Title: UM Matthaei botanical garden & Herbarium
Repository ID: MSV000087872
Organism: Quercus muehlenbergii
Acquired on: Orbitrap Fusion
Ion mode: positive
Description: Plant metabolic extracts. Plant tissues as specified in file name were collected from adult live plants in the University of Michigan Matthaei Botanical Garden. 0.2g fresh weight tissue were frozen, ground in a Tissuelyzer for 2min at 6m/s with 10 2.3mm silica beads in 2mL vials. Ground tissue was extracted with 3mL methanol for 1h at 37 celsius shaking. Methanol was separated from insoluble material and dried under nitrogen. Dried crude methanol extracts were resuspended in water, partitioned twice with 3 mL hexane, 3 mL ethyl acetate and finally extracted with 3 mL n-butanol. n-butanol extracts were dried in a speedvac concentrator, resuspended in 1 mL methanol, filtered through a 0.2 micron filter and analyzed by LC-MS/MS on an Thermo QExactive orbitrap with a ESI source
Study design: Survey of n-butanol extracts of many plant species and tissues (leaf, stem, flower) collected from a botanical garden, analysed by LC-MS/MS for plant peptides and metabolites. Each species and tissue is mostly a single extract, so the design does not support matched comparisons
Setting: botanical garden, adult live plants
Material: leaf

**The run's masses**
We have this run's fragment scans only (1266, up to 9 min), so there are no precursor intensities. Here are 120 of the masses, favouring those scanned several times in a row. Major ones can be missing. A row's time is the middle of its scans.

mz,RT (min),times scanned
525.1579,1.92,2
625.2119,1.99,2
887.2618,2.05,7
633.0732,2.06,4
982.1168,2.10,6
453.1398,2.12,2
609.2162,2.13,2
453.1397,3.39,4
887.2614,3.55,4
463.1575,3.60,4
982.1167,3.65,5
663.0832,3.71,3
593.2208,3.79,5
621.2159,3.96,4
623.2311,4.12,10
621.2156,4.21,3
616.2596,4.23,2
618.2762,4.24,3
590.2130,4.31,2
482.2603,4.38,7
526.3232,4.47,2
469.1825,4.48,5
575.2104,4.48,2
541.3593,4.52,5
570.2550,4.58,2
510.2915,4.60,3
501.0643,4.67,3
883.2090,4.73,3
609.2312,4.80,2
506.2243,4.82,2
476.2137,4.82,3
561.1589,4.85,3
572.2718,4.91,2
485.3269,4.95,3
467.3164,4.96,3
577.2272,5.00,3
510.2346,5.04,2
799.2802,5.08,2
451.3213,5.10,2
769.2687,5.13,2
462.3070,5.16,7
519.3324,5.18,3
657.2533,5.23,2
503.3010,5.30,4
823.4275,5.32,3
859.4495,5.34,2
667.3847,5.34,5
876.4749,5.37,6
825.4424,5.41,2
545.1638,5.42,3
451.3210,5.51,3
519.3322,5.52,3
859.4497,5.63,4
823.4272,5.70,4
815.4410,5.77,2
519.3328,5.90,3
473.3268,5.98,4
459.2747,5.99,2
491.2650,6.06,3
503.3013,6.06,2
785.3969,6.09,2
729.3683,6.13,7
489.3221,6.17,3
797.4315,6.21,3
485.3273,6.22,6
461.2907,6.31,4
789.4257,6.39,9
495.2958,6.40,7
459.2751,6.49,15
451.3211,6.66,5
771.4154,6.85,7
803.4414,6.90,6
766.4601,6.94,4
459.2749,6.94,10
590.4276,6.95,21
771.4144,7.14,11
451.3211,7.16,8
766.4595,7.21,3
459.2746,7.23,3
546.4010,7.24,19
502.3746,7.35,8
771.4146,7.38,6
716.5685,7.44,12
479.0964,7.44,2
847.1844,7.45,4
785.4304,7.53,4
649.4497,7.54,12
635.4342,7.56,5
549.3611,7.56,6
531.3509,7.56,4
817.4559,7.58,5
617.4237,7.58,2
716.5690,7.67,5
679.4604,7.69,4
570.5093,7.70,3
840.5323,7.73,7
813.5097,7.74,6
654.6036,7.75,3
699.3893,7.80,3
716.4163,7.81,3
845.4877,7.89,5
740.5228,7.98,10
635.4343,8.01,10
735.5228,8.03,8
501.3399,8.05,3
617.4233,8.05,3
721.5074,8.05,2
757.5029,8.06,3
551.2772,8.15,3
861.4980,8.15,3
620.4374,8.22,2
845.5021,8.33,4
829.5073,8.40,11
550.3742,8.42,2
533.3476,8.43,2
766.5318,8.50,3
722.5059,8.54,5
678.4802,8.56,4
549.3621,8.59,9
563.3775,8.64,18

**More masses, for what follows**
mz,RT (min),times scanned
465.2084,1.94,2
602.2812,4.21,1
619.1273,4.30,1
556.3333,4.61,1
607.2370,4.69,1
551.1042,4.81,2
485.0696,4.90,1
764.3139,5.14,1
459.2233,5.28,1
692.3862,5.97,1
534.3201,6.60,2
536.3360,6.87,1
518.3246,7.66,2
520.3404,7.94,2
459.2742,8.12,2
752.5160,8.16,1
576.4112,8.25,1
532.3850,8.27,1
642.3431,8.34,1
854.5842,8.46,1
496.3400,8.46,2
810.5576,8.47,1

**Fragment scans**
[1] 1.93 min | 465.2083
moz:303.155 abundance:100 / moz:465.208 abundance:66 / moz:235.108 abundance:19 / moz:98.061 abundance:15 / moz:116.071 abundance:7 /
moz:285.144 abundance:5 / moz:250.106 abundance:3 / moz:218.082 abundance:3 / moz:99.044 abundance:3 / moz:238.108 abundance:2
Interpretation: [M+H]+ of C19H32N2O11; a weak lead is COC1=C(NC(CCC(N)=O)COC2OC(CO)C(O)C(O)C2O)CC(O)(CO)CC1=O or something close to it.
Ranked candidates for C19H32N2O11 [M+H]+: 0.38 COC1=C(NC(CCC(N)=O)COC2OC(CO)C(O)C(O)C2O)CC(O)(CO)CC1=O; 0.18 COC1=C(NC(CCC(N)=O)COC2C(CO)OC(O)C(O)C2O)CC(O)(CO)CC1=O; 0.03 COC1=C(NC(CO)CCC(N)=O)CC(CO)(OC2C(CO)OC(O)C(O)C2O)CC1=O; 0.41 none of these
Annotated peaks: 98.061 C5H8NO+; 116.071 C5H10NO2+; 235.108 C12H15N2O3+; 285.144 C13H21N2O5+; 303.155 C13H23N2O6+; 465.208 C19H33N2O11+ (precursor)

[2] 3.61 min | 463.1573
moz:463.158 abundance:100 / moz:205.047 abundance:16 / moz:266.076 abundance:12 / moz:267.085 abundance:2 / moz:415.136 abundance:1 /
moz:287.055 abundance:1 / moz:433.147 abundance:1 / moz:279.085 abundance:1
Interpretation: Tentatively COc1cc(C(O)C(CO)Oc2c(OC)cc(C(O)C(O)CO)cc2OC)ccc1O (C21H28O10, [M+Na]+).
Ranked candidates for C21H28O10 [M+Na]+: 0.61 COc1cc(C(O)C(CO)Oc2c(OC)cc(C(O)C(O)CO)cc2OC)ccc1O; 0.39 none of these
Annotated peaks: 205.047 C9H10NaO4+; 266.076 C11H15NaO6+•; 267.085 C11H16NaO6+; 415.136 C20H24NaO8+ (loss of CH4O2); 463.158 C21H28NaO10+ (precursor)

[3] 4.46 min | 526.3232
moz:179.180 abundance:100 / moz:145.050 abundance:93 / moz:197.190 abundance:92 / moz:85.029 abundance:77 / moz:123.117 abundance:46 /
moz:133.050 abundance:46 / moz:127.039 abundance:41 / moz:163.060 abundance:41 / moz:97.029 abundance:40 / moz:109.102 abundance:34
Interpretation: [M+NH4]+ of C24H44O11; a weak lead is CC(O)CCC1C(C)CC(OC2OC(COC3OCC(O)(CO)C3O)C(O)C(O)C2O)CC1(C)C or something close to it.
Annotated peaks: 85.029 C4H5O2+; 97.029 C5H5O2+; 109.102 C8H13+; 123.117 C9H15+; 127.039 C6H7O3+; 133.050 C5H9O4+; 145.050 C6H9O4+; 163.060 C6H11O5+; 179.180 C13H23+; 197.190 C13H25O+

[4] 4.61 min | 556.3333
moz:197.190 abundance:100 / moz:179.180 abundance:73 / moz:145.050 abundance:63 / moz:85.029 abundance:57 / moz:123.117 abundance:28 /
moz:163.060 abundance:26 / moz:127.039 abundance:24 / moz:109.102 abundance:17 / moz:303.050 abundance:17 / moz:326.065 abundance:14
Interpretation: [M+NH4]+ of C25H46O12; a weak lead is CC(CCC1C(C)CC(OC2OC(CO)C(O)C(O)C2O)CC1(C)C)OC1OC(CO)C(O)C(O)C1O or something close to it.
Annotated peaks: 85.029 C4H5O2+; 109.102 C8H13+; 123.117 C9H15+; 127.039 C6H7O3+; 145.050 C6H9O4+; 163.060 C6H11O5+; 179.180 C13H23+; 197.190 C13H25O+

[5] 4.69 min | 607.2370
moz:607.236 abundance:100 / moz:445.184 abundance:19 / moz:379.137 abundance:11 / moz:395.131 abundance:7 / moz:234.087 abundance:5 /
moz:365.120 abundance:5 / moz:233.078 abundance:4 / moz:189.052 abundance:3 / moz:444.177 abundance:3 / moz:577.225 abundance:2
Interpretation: [M+Na]+ of C28H40O13; a weak lead is COc1cc(CCCO)cc(OC)c1OC(CO)Cc1cc(OC)c(OC2OC(CO)C(O)C(O)C2O)c(OC)c1 or something close to it. Class: Lignan glycosides.
Annotated peaks: 189.052 C9H10NaO3+; 233.078 C11H14NaO4+; 234.087 C11H15NaO4+•; 365.120 C16H22NaO8+; 379.137 C17H24NaO8+; 395.131 C17H24NaO9+; 444.177 C22H29NaO8+•; 445.184 C22H30NaO8+; 577.225 C27H38NaO12+ (loss of CH2O); 607.236 C28H40NaO13+ (precursor)

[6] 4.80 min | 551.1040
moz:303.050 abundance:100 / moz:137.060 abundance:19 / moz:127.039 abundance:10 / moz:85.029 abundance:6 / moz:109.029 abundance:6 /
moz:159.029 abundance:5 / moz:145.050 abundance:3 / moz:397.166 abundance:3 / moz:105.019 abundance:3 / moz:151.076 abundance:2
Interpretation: Level 2: Quercetin 3-O-malonylglucoside | C24H22O15 | [M+H]+ | O=C(O)CC(=O)OCC1OC(Oc2c(-c3ccc(O)c(O)c3)oc3cc(O)cc(O)c3c2=O)C(O)C(O)C1O A positional isomer or stereoisomer could give the same spectrum. (Phenylpropanoids and polyketides / Flavonoids).
Annotated peaks: 85.029 C4H5O2+; 105.019 C3H5O4+; 109.029 C6H5O2+; 127.039 C6H7O3+; 145.050 C6H9O4+; 159.029 C6H7O5+; 303.050 C15H11O7+

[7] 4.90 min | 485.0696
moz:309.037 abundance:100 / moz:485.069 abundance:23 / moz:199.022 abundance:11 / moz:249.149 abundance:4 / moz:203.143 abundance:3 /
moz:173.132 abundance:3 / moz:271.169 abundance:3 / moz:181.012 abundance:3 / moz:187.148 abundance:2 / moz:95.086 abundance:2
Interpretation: [M+Na]+ of C21H18O12; a weak lead is Kaempferol 3-glucuronide, O=C(O)C1OC(Oc2c(-c3ccc(O)cc3)oc3cc(O)cc(O)c3c2=O)C(O)C(O)C1O or something close to it. Class: Flavonoids.
Annotated peaks: 199.022 C6H8NaO6+; 309.037 C15H10NaO6+; 485.069 C21H18NaO12+ (precursor)

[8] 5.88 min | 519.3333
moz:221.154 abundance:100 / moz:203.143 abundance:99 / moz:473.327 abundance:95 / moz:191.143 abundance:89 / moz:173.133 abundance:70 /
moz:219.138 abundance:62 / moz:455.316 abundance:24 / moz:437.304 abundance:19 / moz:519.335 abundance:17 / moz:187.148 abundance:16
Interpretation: [M+H]+ of C30H46O7; a weak lead is CC1(C)CCC2(C(=O)O)CCC3(C)C(=CCC4C5(C)CC(O)C(O)C(C)(C(=O)O)C5CCC43C)C2C1O or something close to it.
Annotated peaks: 173.133 C13H17+; 187.148 C14H19+; 191.143 C13H19O+; 203.143 C14H19O+; 219.138 C14H19O2+; 221.154 C14H21O2+; 437.304 C29H41O3+; 455.316 C29H43O4+ (loss of CH2O2 + H2O); 473.327 C29H45O5+ (loss of CH2O2); 519.335 C30H47O7+ (precursor)

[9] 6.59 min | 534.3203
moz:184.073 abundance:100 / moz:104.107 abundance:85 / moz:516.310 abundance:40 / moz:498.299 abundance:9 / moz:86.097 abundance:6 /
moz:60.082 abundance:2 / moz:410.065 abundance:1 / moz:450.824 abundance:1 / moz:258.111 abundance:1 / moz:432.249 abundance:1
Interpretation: Probably PC 18:2, C26H48NO8P, as [M+H]+.
Annotated peaks: 86.097 C5H12N+; 104.107 C5H14NO+; 184.073 C5H15NO4P+; 498.299 C26H45NO6P+ (loss of 2 H2O); 516.310 C26H47NO7P+ (loss of H2O)

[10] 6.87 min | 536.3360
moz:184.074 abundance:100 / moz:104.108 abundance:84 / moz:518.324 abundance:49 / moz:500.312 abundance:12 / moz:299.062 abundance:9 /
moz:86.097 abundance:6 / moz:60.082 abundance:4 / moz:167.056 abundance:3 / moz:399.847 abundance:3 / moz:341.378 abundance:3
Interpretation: Tentatively the lipid LPC 18:2;O (C26H50NO8P, [M+H]+).
Annotated peaks: 86.097 C5H12N+; 104.108 C5H14NO+; 184.074 C5H15NO4P+; 500.312 C26H47NO6P+ (loss of 2 H2O); 518.324 C26H49NO7P+ (loss of H2O)

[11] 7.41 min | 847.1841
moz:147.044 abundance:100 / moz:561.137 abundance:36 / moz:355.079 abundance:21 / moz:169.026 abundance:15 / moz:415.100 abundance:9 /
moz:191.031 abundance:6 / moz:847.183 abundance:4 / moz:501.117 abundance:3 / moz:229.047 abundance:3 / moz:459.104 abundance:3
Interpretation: [M+Na]+ of C43H36O17; a weak lead is CC(=O)OC1C(COC(=O)C=Cc2ccc(O)cc2)OC(Oc2c(-c3ccc(O)cc3)oc3cc(O)cc(O)c3c2=O)C(OC(=O)C=Cc2ccc(O)cc2)C1OC(C)=O or something close to it. Class: Flavonoids.
Ranked candidates for C43H36O17 [M+Na]+: 0.31 CC(=O)OC1C(COC(=O)C=Cc2ccc(O)cc2)OC(Oc2c(-c3ccc(O)cc3)oc3cc(O)cc(O)c3c2=O)C(OC(=O)C=Cc2ccc(O)cc2)C1OC(C)=O; 0.25 CC(=O)OC1C(Oc2c(-c3ccc(O)cc3)oc3cc(O)cc(O)c3c2=O)OC(COC(=O)C=Cc2ccc(O)cc2)C(OC(=O)C=Cc2ccc(O)cc2)C1OC(C)=O; 0.10 CC(=O)OCC1OC(Oc2c(-c3ccc(O)cc3)oc3cc(O)cc(O)c3c2=O)C(OC(=O)C=Cc2ccc(O)cc2)C(OC(C)=O)C1OC(=O)C=Cc1ccc(O)cc1; 0.34 none of these
Annotated peaks: 147.044 C9H7O2+; 169.026 C9H6NaO2+; 191.031 C8H8NaO4+; 355.079 C17H16NaO7+; 415.100 C19H20NaO9+; 847.183 C43H36NaO17+ (precursor)

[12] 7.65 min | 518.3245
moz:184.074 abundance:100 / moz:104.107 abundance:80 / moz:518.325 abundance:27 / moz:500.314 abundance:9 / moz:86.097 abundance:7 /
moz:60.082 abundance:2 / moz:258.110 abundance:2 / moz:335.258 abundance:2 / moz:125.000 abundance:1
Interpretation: lysophosphatidylcholine; LPC 18:3; C26H48NO7P; [M+H]+.
Annotated peaks: 86.097 C5H12N+; 104.107 C5H14NO+; 184.074 C5H15NO4P+; 500.314 C26H47NO6P+ (loss of H2O); 518.325 C26H49NO7P+ (precursor)

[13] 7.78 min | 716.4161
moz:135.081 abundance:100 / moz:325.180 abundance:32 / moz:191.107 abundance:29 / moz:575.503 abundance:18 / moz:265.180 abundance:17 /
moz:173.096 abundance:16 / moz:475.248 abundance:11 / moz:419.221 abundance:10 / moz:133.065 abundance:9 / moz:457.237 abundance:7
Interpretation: [M+NH4]+ of C43H54O8; a weak lead is CCCCOCC(O)COc1ccc(C(C)(C)c2ccc(OCC(O)COc3ccc(C(C)(C)c4ccc(OCC5CO5)cc4)cc3)cc2)cc1 or something close to it. Class: Benzene and substituted derivatives.
Ranked candidates for C43H54O8 [M+NH4]+: 0.37 CCCCOCC(O)COc1ccc(C(C)(C)c2ccc(OCC(O)COc3ccc(C(C)(C)c4ccc(OCC5CO5)cc4)cc3)cc2)cc1; 0.15 CC(C)COCC(O)COc1ccc(C(C)(C)c2ccc(OCC(O)COc3ccc(C(C)(C)c4ccc(OCC5CO5)cc4)cc3)cc2)cc1; 0.48 none of these
Annotated peaks: 133.065 C9H9O+; 135.081 C9H11O+; 173.096 C12H13O+; 191.107 C12H15O2+; 265.180 C16H25O3+; 325.180 C21H25O3+; 419.221 C27H31O4+; 457.237 C30H33O4+; 475.248 C30H35O5+

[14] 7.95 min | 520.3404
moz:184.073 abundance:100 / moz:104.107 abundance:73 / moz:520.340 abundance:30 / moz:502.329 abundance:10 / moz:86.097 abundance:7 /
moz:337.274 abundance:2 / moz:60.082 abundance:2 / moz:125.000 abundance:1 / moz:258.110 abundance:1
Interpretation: Level 3: LPC 18:2 | C26H50NO7P | [M+H]+.
Annotated peaks: 86.097 C5H12N+; 104.107 C5H14NO+; 184.073 C5H15NO4P+; 502.329 C26H49NO6P+ (loss of H2O); 520.340 C26H51NO7P+ (precursor)

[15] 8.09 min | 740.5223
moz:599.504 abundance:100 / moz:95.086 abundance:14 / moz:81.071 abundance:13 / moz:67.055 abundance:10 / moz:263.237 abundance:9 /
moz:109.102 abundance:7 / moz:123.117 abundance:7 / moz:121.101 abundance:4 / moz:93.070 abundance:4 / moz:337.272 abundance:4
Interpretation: PE 36:4, C41H74NO8P, [M+H]+; phosphatidylethanolamine by its class-specific fragments.
Annotated peaks: 67.055 C5H7+; 81.071 C6H9+; 93.070 C7H9+; 95.086 C7H11+; 109.102 C8H13+; 121.101 C9H13+; 123.117 C9H15+; 263.237 C18H31O+; 599.504 C39H67O4+

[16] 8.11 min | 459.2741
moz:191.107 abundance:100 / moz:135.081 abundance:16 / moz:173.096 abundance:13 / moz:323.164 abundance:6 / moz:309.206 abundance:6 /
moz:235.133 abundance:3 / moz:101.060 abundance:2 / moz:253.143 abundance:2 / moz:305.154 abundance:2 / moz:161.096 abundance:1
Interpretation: Likely CCCCOCCOCC(O)COc1ccc(C(C)(C)c2ccc(OCC3CO3)cc2)cc1 (C27H38O6, [M+H]+). Class: Benzene and substituted derivatives.
Ranked candidates for C27H38O6 [M+H]+: 0.71 CCCCOCCOCC(O)COc1ccc(C(C)(C)c2ccc(OCC3CO3)cc2)cc1; 0.29 none of these
Annotated peaks: 135.081 C9H11O+; 173.096 C12H13O+; 191.107 C12H15O2+; 309.206 C18H29O4+

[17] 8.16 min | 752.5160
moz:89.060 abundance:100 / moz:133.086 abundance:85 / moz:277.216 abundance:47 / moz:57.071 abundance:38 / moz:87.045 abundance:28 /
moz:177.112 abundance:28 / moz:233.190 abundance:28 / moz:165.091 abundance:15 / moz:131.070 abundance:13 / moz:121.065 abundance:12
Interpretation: Likely CC(C)(C)CC(C)(C)c1ccc(OCCOCCOCCOCCOCCOCCOCCOCCOCCOCCOCCOCCO)cc1 (C38H70O13, [M+NH4]+). Class: Benzene and substituted derivatives.
Ranked candidates for C38H70O13 [M+NH4]+: 0.74 CC(C)(C)CC(C)(C)c1ccc(OCCOCCOCCOCCOCCOCCOCCOCCOCCOCCOCCOCCO)cc1; 0.04 CCCCCCCCc1ccc(OCCOCCOCCOCCOCCOCCOCCOCCOCCOCCOCCOCCO)cc1; 0.22 none of these
Annotated peaks: 57.071 C4H9+; 87.045 C4H7O2+; 89.060 C4H9O2+; 121.065 C8H9O+; 131.070 C6H11O3+; 133.086 C6H13O3+; 165.091 C10H13O2+; 177.112 C8H17O4+; 233.190 C16H25O+; 277.216 C18H29O2+

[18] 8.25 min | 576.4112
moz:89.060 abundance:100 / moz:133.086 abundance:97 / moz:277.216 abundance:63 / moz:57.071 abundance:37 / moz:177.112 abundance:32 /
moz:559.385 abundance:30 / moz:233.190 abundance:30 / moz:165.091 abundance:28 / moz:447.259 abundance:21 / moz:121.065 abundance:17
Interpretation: Tentatively Anapoe-X-114, CC(C)(C)CC(C)(C)c1ccc(OCCOCCOCCOCCOCCOCCOCCOCCO)cc1 (C30H54O9, [M+NH4]+).
Ranked candidates for C30H54O9 [M+NH4]+: 0.54 Anapoe-X-114, CC(C)(C)CC(C)(C)c1ccc(OCCOCCOCCOCCOCCOCCOCCOCCO)cc1; 0.11 CCCCCCCCc1ccc(OCCOCCOCCOCCOCCOCCOCCOCCO)cc1; 0.35 none of these
Annotated peaks: 57.071 C4H9+; 89.060 C4H9O2+; 121.065 C8H9O+; 133.086 C6H13O3+; 165.091 C10H13O2+; 177.112 C8H17O4+; 233.190 C16H25O+; 277.216 C18H29O2+; 447.259 C22H39O9+; 559.385 C30H55O9+ (loss of NH3)

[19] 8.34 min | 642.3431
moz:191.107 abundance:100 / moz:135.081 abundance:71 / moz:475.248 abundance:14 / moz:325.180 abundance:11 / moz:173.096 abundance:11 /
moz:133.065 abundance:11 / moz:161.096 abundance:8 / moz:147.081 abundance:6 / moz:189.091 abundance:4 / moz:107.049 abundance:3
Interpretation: Likely CC(C)(c1ccc(OCC(O)COc2ccc(C(C)(C)c3ccc(OCC4CO4)cc3)cc2)cc1)c1ccc(OCC2CO2)cc1 (C39H44O7, [M+NH4]+). Class: Benzene and substituted derivatives.
Ranked candidates for C39H44O7 [M+NH4]+: 0.70 CC(C)(c1ccc(OCC(O)COc2ccc(C(C)(C)c3ccc(OCC4CO4)cc3)cc2)cc1)c1ccc(OCC2CO2)cc1; 0.30 none of these
Annotated peaks: 133.065 C9H9O+; 135.081 C9H11O+; 147.081 C10H11O+; 161.096 C11H13O+; 173.096 C12H13O+; 191.107 C12H15O2+; 325.180 C21H25O3+; 475.248 C30H35O5+

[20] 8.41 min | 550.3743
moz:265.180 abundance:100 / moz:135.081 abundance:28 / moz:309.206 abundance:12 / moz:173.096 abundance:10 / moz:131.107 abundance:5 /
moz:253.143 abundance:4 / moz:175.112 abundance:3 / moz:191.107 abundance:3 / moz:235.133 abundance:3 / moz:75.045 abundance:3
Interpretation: Tentatively CCCCOCCOCC(O)COc1ccc(C(C)(C)c2ccc(OCC(O)COCCCC)cc2)cc1 (C31H48O7, [M+NH4]+). Class: Benzene and substituted derivatives.
Ranked candidates for C31H48O7 [M+NH4]+: 0.65 CCCCOCCOCC(O)COc1ccc(C(C)(C)c2ccc(OCC(O)COCCCC)cc2)cc1; 0.03 CC(C)COCCOCC(O)COc1ccc(C(C)(C)c2ccc(OCC(O)COCC(C)C)cc2)cc1 (in silico); 0.32 none of these
Annotated peaks: 131.107 C7H15O2+; 135.081 C9H11O+; 173.096 C12H13O+; 265.180 C16H25O3+; 309.206 C18H29O4+

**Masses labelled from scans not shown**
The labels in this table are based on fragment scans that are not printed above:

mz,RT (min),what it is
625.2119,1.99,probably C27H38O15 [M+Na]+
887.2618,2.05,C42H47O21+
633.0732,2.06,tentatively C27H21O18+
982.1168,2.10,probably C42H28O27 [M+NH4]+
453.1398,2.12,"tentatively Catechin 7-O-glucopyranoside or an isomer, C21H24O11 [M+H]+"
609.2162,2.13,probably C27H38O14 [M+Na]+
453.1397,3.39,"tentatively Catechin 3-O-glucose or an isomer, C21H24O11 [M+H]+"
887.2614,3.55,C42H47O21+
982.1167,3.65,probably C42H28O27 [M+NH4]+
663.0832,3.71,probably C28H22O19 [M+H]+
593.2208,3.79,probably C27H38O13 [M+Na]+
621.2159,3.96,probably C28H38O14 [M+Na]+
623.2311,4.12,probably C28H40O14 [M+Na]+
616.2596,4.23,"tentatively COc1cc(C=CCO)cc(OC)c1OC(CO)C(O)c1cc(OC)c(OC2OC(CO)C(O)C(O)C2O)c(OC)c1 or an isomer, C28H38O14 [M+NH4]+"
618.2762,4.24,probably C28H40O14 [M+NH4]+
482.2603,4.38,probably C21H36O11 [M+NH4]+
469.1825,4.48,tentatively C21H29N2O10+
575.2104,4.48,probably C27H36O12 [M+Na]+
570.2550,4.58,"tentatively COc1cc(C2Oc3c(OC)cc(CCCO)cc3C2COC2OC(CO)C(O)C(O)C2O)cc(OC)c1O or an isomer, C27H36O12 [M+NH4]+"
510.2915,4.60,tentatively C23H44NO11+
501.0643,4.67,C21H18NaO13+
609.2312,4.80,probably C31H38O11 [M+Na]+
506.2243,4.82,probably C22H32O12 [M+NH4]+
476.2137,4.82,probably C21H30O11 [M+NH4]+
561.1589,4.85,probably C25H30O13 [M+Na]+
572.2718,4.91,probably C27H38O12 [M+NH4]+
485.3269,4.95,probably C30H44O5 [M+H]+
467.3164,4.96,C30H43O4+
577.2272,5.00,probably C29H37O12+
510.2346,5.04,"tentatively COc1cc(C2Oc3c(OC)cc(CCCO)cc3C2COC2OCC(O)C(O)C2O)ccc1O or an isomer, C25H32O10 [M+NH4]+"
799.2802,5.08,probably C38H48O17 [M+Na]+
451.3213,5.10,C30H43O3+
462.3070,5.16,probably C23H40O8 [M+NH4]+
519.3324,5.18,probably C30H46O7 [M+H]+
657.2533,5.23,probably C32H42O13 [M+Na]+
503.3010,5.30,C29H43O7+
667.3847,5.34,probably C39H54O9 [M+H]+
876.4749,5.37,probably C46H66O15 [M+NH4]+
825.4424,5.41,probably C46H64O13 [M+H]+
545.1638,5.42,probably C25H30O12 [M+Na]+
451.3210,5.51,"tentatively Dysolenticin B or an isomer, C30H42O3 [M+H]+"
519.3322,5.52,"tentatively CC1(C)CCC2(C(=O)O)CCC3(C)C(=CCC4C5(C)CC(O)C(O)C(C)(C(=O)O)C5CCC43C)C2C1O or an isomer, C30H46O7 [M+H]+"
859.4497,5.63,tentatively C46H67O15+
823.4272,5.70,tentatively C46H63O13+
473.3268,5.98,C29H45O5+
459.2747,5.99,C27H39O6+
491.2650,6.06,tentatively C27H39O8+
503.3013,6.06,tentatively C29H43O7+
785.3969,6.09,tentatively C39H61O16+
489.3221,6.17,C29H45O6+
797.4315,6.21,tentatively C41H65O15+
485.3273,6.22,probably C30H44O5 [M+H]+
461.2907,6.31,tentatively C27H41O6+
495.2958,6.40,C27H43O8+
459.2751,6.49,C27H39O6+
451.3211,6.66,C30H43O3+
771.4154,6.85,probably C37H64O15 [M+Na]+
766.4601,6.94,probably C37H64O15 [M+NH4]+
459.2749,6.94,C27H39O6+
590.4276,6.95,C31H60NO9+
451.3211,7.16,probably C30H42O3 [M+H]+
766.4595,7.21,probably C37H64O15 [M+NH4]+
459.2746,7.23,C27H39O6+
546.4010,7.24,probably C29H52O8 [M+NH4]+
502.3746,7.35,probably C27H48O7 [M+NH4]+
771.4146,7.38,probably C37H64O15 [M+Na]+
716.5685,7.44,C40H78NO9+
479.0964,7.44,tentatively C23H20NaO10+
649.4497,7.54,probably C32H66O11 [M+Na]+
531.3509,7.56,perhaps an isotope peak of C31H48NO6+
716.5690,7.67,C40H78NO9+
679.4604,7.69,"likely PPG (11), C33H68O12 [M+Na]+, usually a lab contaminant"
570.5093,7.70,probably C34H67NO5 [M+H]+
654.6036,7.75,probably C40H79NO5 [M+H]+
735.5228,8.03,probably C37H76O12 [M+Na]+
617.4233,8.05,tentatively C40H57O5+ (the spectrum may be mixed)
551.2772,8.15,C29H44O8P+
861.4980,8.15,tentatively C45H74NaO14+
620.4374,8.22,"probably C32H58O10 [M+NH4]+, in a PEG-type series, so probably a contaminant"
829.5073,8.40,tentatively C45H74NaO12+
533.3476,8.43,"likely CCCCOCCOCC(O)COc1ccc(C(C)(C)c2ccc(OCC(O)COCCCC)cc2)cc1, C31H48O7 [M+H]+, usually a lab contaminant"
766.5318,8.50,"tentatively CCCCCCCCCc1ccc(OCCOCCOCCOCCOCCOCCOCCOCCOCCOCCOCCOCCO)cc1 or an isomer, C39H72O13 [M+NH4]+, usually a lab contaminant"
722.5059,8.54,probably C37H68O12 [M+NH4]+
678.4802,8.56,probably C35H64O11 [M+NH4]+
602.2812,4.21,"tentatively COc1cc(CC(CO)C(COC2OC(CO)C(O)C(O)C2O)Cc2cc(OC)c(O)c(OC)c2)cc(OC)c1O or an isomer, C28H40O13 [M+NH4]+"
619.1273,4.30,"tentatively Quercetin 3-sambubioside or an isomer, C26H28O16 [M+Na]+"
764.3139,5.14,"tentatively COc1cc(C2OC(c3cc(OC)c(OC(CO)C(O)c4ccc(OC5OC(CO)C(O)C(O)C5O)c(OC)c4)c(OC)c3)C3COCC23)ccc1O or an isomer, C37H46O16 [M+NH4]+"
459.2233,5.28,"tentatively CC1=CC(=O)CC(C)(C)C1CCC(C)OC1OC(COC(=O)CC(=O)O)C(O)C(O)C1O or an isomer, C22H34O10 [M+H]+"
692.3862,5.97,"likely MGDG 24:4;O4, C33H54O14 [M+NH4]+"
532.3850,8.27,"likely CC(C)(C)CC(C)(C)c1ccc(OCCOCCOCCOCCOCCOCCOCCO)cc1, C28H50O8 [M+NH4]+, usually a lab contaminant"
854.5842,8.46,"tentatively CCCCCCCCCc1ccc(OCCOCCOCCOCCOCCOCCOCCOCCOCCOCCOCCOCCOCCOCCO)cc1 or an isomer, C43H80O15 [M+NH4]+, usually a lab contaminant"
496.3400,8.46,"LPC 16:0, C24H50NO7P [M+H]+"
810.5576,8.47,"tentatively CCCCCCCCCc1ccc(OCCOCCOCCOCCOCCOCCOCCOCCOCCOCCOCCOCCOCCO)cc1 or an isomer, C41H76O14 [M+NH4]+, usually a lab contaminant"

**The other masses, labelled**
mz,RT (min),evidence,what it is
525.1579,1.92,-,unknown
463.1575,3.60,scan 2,"tentatively COc1cc(C(O)C(CO)Oc2c(OC)cc(C(O)C(O)CO)cc2OC)ccc1O, C21H28O10 [M+Na]+"
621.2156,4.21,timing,probably [M+Na]+ of the molecule that gives 616.2596 (C28H38O14)
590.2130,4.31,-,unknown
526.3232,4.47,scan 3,"tentatively CC(O)CCC1C(C)CC(OC2OC(COC3OCC(O)(CO)C3O)C(O)C(O)C2O)CC1(C)C or an isomer, C24H44O11 [M+NH4]+"
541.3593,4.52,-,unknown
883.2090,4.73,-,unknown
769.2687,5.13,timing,probably [M+Na]+ of the molecule that gives 764.3139 (C37H46O16)
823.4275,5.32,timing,probably [M+H-2H2O]+ of the molecule that gives 876.4749 (C46H66O15)
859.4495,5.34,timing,probably [M+H]+ of the molecule that gives 876.4749 (C46H66O15)
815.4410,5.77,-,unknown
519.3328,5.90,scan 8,"tentatively CC1(C)CCC2(C(=O)O)CCC3(C)C(=CCC4C5(C)CC(O)C(O)C(C)(C(=O)O)C5CCC43C)C2C1O or an isomer, C30H46O7 [M+H]+"
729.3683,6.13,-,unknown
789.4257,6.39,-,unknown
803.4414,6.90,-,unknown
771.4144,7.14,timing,probably [M+Na]+ of the molecule that gives 766.4595 (C37H64O15)
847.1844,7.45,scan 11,"tentatively CC(=O)OC1C(COC(=O)C=Cc2ccc(O)cc2)OC(Oc2c(-c3ccc(O)cc3)oc3cc(O)cc(O)c3c2=O)C(OC(=O)C=Cc2ccc(O)cc2)C1OC(C)=O or an isomer, C43H36O17 [M+Na]+"
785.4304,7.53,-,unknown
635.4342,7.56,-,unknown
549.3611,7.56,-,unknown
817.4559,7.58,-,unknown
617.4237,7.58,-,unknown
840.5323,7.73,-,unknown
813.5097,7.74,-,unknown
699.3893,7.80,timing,probably [M+H]+ of the molecule that gives 716.4163 (C43H54O8)
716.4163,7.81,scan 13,"tentatively CCCCOCC(O)COc1ccc(C(C)(C)c2ccc(OCC(O)COc3ccc(C(C)(C)c4ccc(OCC5CO5)cc4)cc3)cc2)cc1 or an isomer, C43H54O8 [M+NH4]+"
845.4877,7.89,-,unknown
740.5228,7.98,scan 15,"PE 36:4, C41H74NO8P [M+H]+"
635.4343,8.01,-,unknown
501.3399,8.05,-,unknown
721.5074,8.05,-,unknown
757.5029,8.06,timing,probably [M+2Na-H]+ of the molecule that gives 735.5228 (C37H76O12)
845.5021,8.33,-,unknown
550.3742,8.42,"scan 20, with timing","probably [M+NH4]+ of the molecule that gives 533.3476 (C31H48O7), usually a lab contaminant"
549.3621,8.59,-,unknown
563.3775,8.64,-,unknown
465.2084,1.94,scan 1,"tentatively COC1=C(NC(CCC(N)=O)COC2OC(CO)C(O)C(O)C2O)CC(O)(CO)CC1=O or an isomer, C19H32N2O11 [M+H]+"
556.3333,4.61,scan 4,"tentatively CC(CCC1C(C)CC(OC2OC(CO)C(O)C(O)C2O)CC1(C)C)OC1OC(CO)C(O)C(O)C1O or an isomer, C25H46O12 [M+NH4]+"
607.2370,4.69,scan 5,"tentatively COc1cc(CCCO)cc(OC)c1OC(CO)Cc1cc(OC)c(OC2OC(CO)C(O)C(O)C2O)c(OC)c1 or an isomer, C28H40O13 [M+Na]+"
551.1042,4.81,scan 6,"putatively Quercetin 3-O-malonylglucoside or an isomer, C24H22O15 [M+H]+"
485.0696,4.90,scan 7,"tentatively Kaempferol 3-glucuronide or an isomer, C21H18O12 [M+Na]+"
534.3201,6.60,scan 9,"likely PC 18:2, C26H48NO8P [M+H]+"
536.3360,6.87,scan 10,"tentatively LPC 18:2;O, C26H50NO8P [M+H]+"
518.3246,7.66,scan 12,"LPC 18:3, C26H48NO7P [M+H]+"
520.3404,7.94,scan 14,"LPC 18:2, C26H50NO7P [M+H]+"
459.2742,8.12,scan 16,"likely CCCCOCCOCC(O)COc1ccc(C(C)(C)c2ccc(OCC3CO3)cc2)cc1, C27H38O6 [M+H]+, usually a lab contaminant"
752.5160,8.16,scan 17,"likely CC(C)(C)CC(C)(C)c1ccc(OCCOCCOCCOCCOCCOCCOCCOCCOCCOCCOCCOCCO)cc1, C38H70O13 [M+NH4]+, usually a lab contaminant"
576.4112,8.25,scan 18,"tentatively Anapoe-X-114, C30H54O9 [M+NH4]+, usually a lab contaminant"
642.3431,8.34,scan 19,"likely CC(C)(c1ccc(OCC(O)COc2ccc(C(C)(C)c3ccc(OCC4CO4)cc3)cc2)cc1)c1ccc(OCC2CO2)cc1, C39H44O7 [M+NH4]+, usually a lab contaminant"

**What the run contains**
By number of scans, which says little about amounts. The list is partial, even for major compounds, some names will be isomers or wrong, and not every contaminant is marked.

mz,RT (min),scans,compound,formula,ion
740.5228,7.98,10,PE 36:4,C41H74NO8P,[M+H]+
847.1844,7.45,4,tentatively CC(=O)OC1C(COC(=O)C=Cc2ccc(O)cc2)OC(Oc2c(-c3ccc(O)cc3)oc3cc(O)cc(O)c3c2=O)C(OC(=O)C=Cc2ccc(O)cc2)C1OC(C)=O or an isomer,C43H36O17,[M+Na]+
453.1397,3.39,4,tentatively Catechin 3-O-glucose or an isomer,C21H24O11,[M+H]+
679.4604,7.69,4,"likely PPG (11), usually a lab contaminant",C33H68O12,[M+Na]+
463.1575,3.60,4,tentatively COc1cc(C(O)C(CO)Oc2c(OC)cc(C(O)C(O)CO)cc2OC)ccc1O,C21H28O10,[M+Na]+
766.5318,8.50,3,"tentatively CCCCCCCCCc1ccc(OCCOCCOCCOCCOCCOCCOCCOCCOCCOCCOCCOCCO)cc1 or an isomer, usually a lab contaminant",C39H72O13,[M+NH4]+
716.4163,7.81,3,tentatively CCCCOCC(O)COc1ccc(C(C)(C)c2ccc(OCC(O)COc3ccc(C(C)(C)c4ccc(OCC5CO5)cc4)cc3)cc2)cc1 or an isomer,C43H54O8,[M+NH4]+
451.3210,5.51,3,tentatively Dysolenticin B or an isomer,C30H42O3,[M+H]+
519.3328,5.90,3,tentatively CC1(C)CCC2(C(=O)O)CCC3(C)C(=CCC4C5(C)CC(O)C(O)C(C)(C(=O)O)C5CCC43C)C2C1O or an isomer,C30H46O7,[M+H]+
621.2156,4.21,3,tentatively COc1cc(C=CCO)cc(OC)c1OC(CO)C(O)c1cc(OC)c(OC2OC(CO)C(O)C(O)C2O)c(OC)c1 or an isomer,C28H38O14,probably [M+Na]+
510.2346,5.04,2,tentatively COc1cc(C2Oc3c(OC)cc(CCCO)cc3C2COC2OCC(O)C(O)C2O)ccc1O or an isomer,C25H32O10,[M+NH4]+
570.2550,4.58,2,tentatively COc1cc(C2Oc3c(OC)cc(CCCO)cc3C2COC2OC(CO)C(O)C(O)C2O)cc(OC)c1O or an isomer,C27H36O12,[M+NH4]+
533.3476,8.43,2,"likely CCCCOCCOCC(O)COc1ccc(C(C)(C)c2ccc(OCC(O)COCCCC)cc2)cc1, usually a lab contaminant",C31H48O7,[M+H]+
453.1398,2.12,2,tentatively Catechin 7-O-glucopyranoside or an isomer,C21H24O11,[M+H]+
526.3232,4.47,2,tentatively CC(O)CCC1C(C)CC(OC2OC(COC3OCC(O)(CO)C3O)C(O)C(O)C2O)CC1(C)C or an isomer,C24H44O11,[M+NH4]+
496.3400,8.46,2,LPC 16:0,C24H50NO7P,[M+H]+
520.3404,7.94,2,LPC 18:2,C26H50NO7P,[M+H]+
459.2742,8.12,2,"likely CCCCOCCOCC(O)COc1ccc(C(C)(C)c2ccc(OCC3CO3)cc2)cc1, usually a lab contaminant",C27H38O6,[M+H]+
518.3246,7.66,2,LPC 18:3,C26H48NO7P,[M+H]+
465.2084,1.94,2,tentatively COC1=C(NC(CCC(N)=O)COC2OC(CO)C(O)C(O)C2O)CC(O)(CO)CC1=O or an isomer,C19H32N2O11,[M+H]+
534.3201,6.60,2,likely PC 18:2,C26H48NO8P,[M+H]+
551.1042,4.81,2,putatively Quercetin 3-O-malonylglucoside or an isomer,C24H22O15,[M+H]+
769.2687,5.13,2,tentatively COc1cc(C2OC(c3cc(OC)c(OC(CO)C(O)c4ccc(OC5OC(CO)C(O)C(O)C5O)c(OC)c4)c(OC)c3)C3COCC23)ccc1O or an isomer,C37H46O16,probably [M+Na]+
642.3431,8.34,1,"likely CC(C)(c1ccc(OCC(O)COc2ccc(C(C)(C)c3ccc(OCC4CO4)cc3)cc2)cc1)c1ccc(OCC2CO2)cc1, usually a lab contaminant",C39H44O7,[M+NH4]+
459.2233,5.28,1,tentatively CC1=CC(=O)CC(C)(C)C1CCC(C)OC1OC(COC(=O)CC(=O)O)C(O)C(O)C1O or an isomer,C22H34O10,[M+H]+
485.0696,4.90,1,tentatively Kaempferol 3-glucuronide or an isomer,C21H18O12,[M+Na]+
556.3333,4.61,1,tentatively CC(CCC1C(C)CC(OC2OC(CO)C(O)C(O)C2O)CC1(C)C)OC1OC(CO)C(O)C(O)C1O or an isomer,C25H46O12,[M+NH4]+
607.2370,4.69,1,tentatively COc1cc(CCCO)cc(OC)c1OC(CO)Cc1cc(OC)c(OC2OC(CO)C(O)C(O)C2O)c(OC)c1 or an isomer,C28H40O13,[M+Na]+
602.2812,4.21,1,tentatively COc1cc(CC(CO)C(COC2OC(CO)C(O)C(O)C2O)Cc2cc(OC)c(O)c(OC)c2)cc(OC)c1O or an isomer,C28H40O13,[M+NH4]+
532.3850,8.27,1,"likely CC(C)(C)CC(C)(C)c1ccc(OCCOCCOCCOCCOCCOCCOCCO)cc1, usually a lab contaminant",C28H50O8,[M+NH4]+
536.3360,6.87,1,tentatively LPC 18:2;O,C26H50NO8P,[M+H]+
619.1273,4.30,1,tentatively Quercetin 3-sambubioside or an isomer,C26H28O16,[M+Na]+
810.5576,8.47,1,"tentatively CCCCCCCCCc1ccc(OCCOCCOCCOCCOCCOCCOCCOCCOCCOCCOCCOCCOCCO)cc1 or an isomer, usually a lab contaminant",C41H76O14,[M+NH4]+
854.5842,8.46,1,"tentatively CCCCCCCCCc1ccc(OCCOCCOCCOCCOCCOCCOCCOCCOCCOCCOCCOCCOCCOCCO)cc1 or an isomer, usually a lab contaminant",C43H80O15,[M+NH4]+
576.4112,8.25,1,"tentatively Anapoe-X-114, usually a lab contaminant",C30H54O9,[M+NH4]+
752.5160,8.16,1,"likely CC(C)(C)CC(C)(C)c1ccc(OCCOCCOCCOCCOCCOCCOCCOCCOCCOCCOCCOCCO)cc1, usually a lab contaminant",C38H70O13,[M+NH4]+
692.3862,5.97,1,likely MGDG 24:4;O4,C33H54O14,[M+NH4]+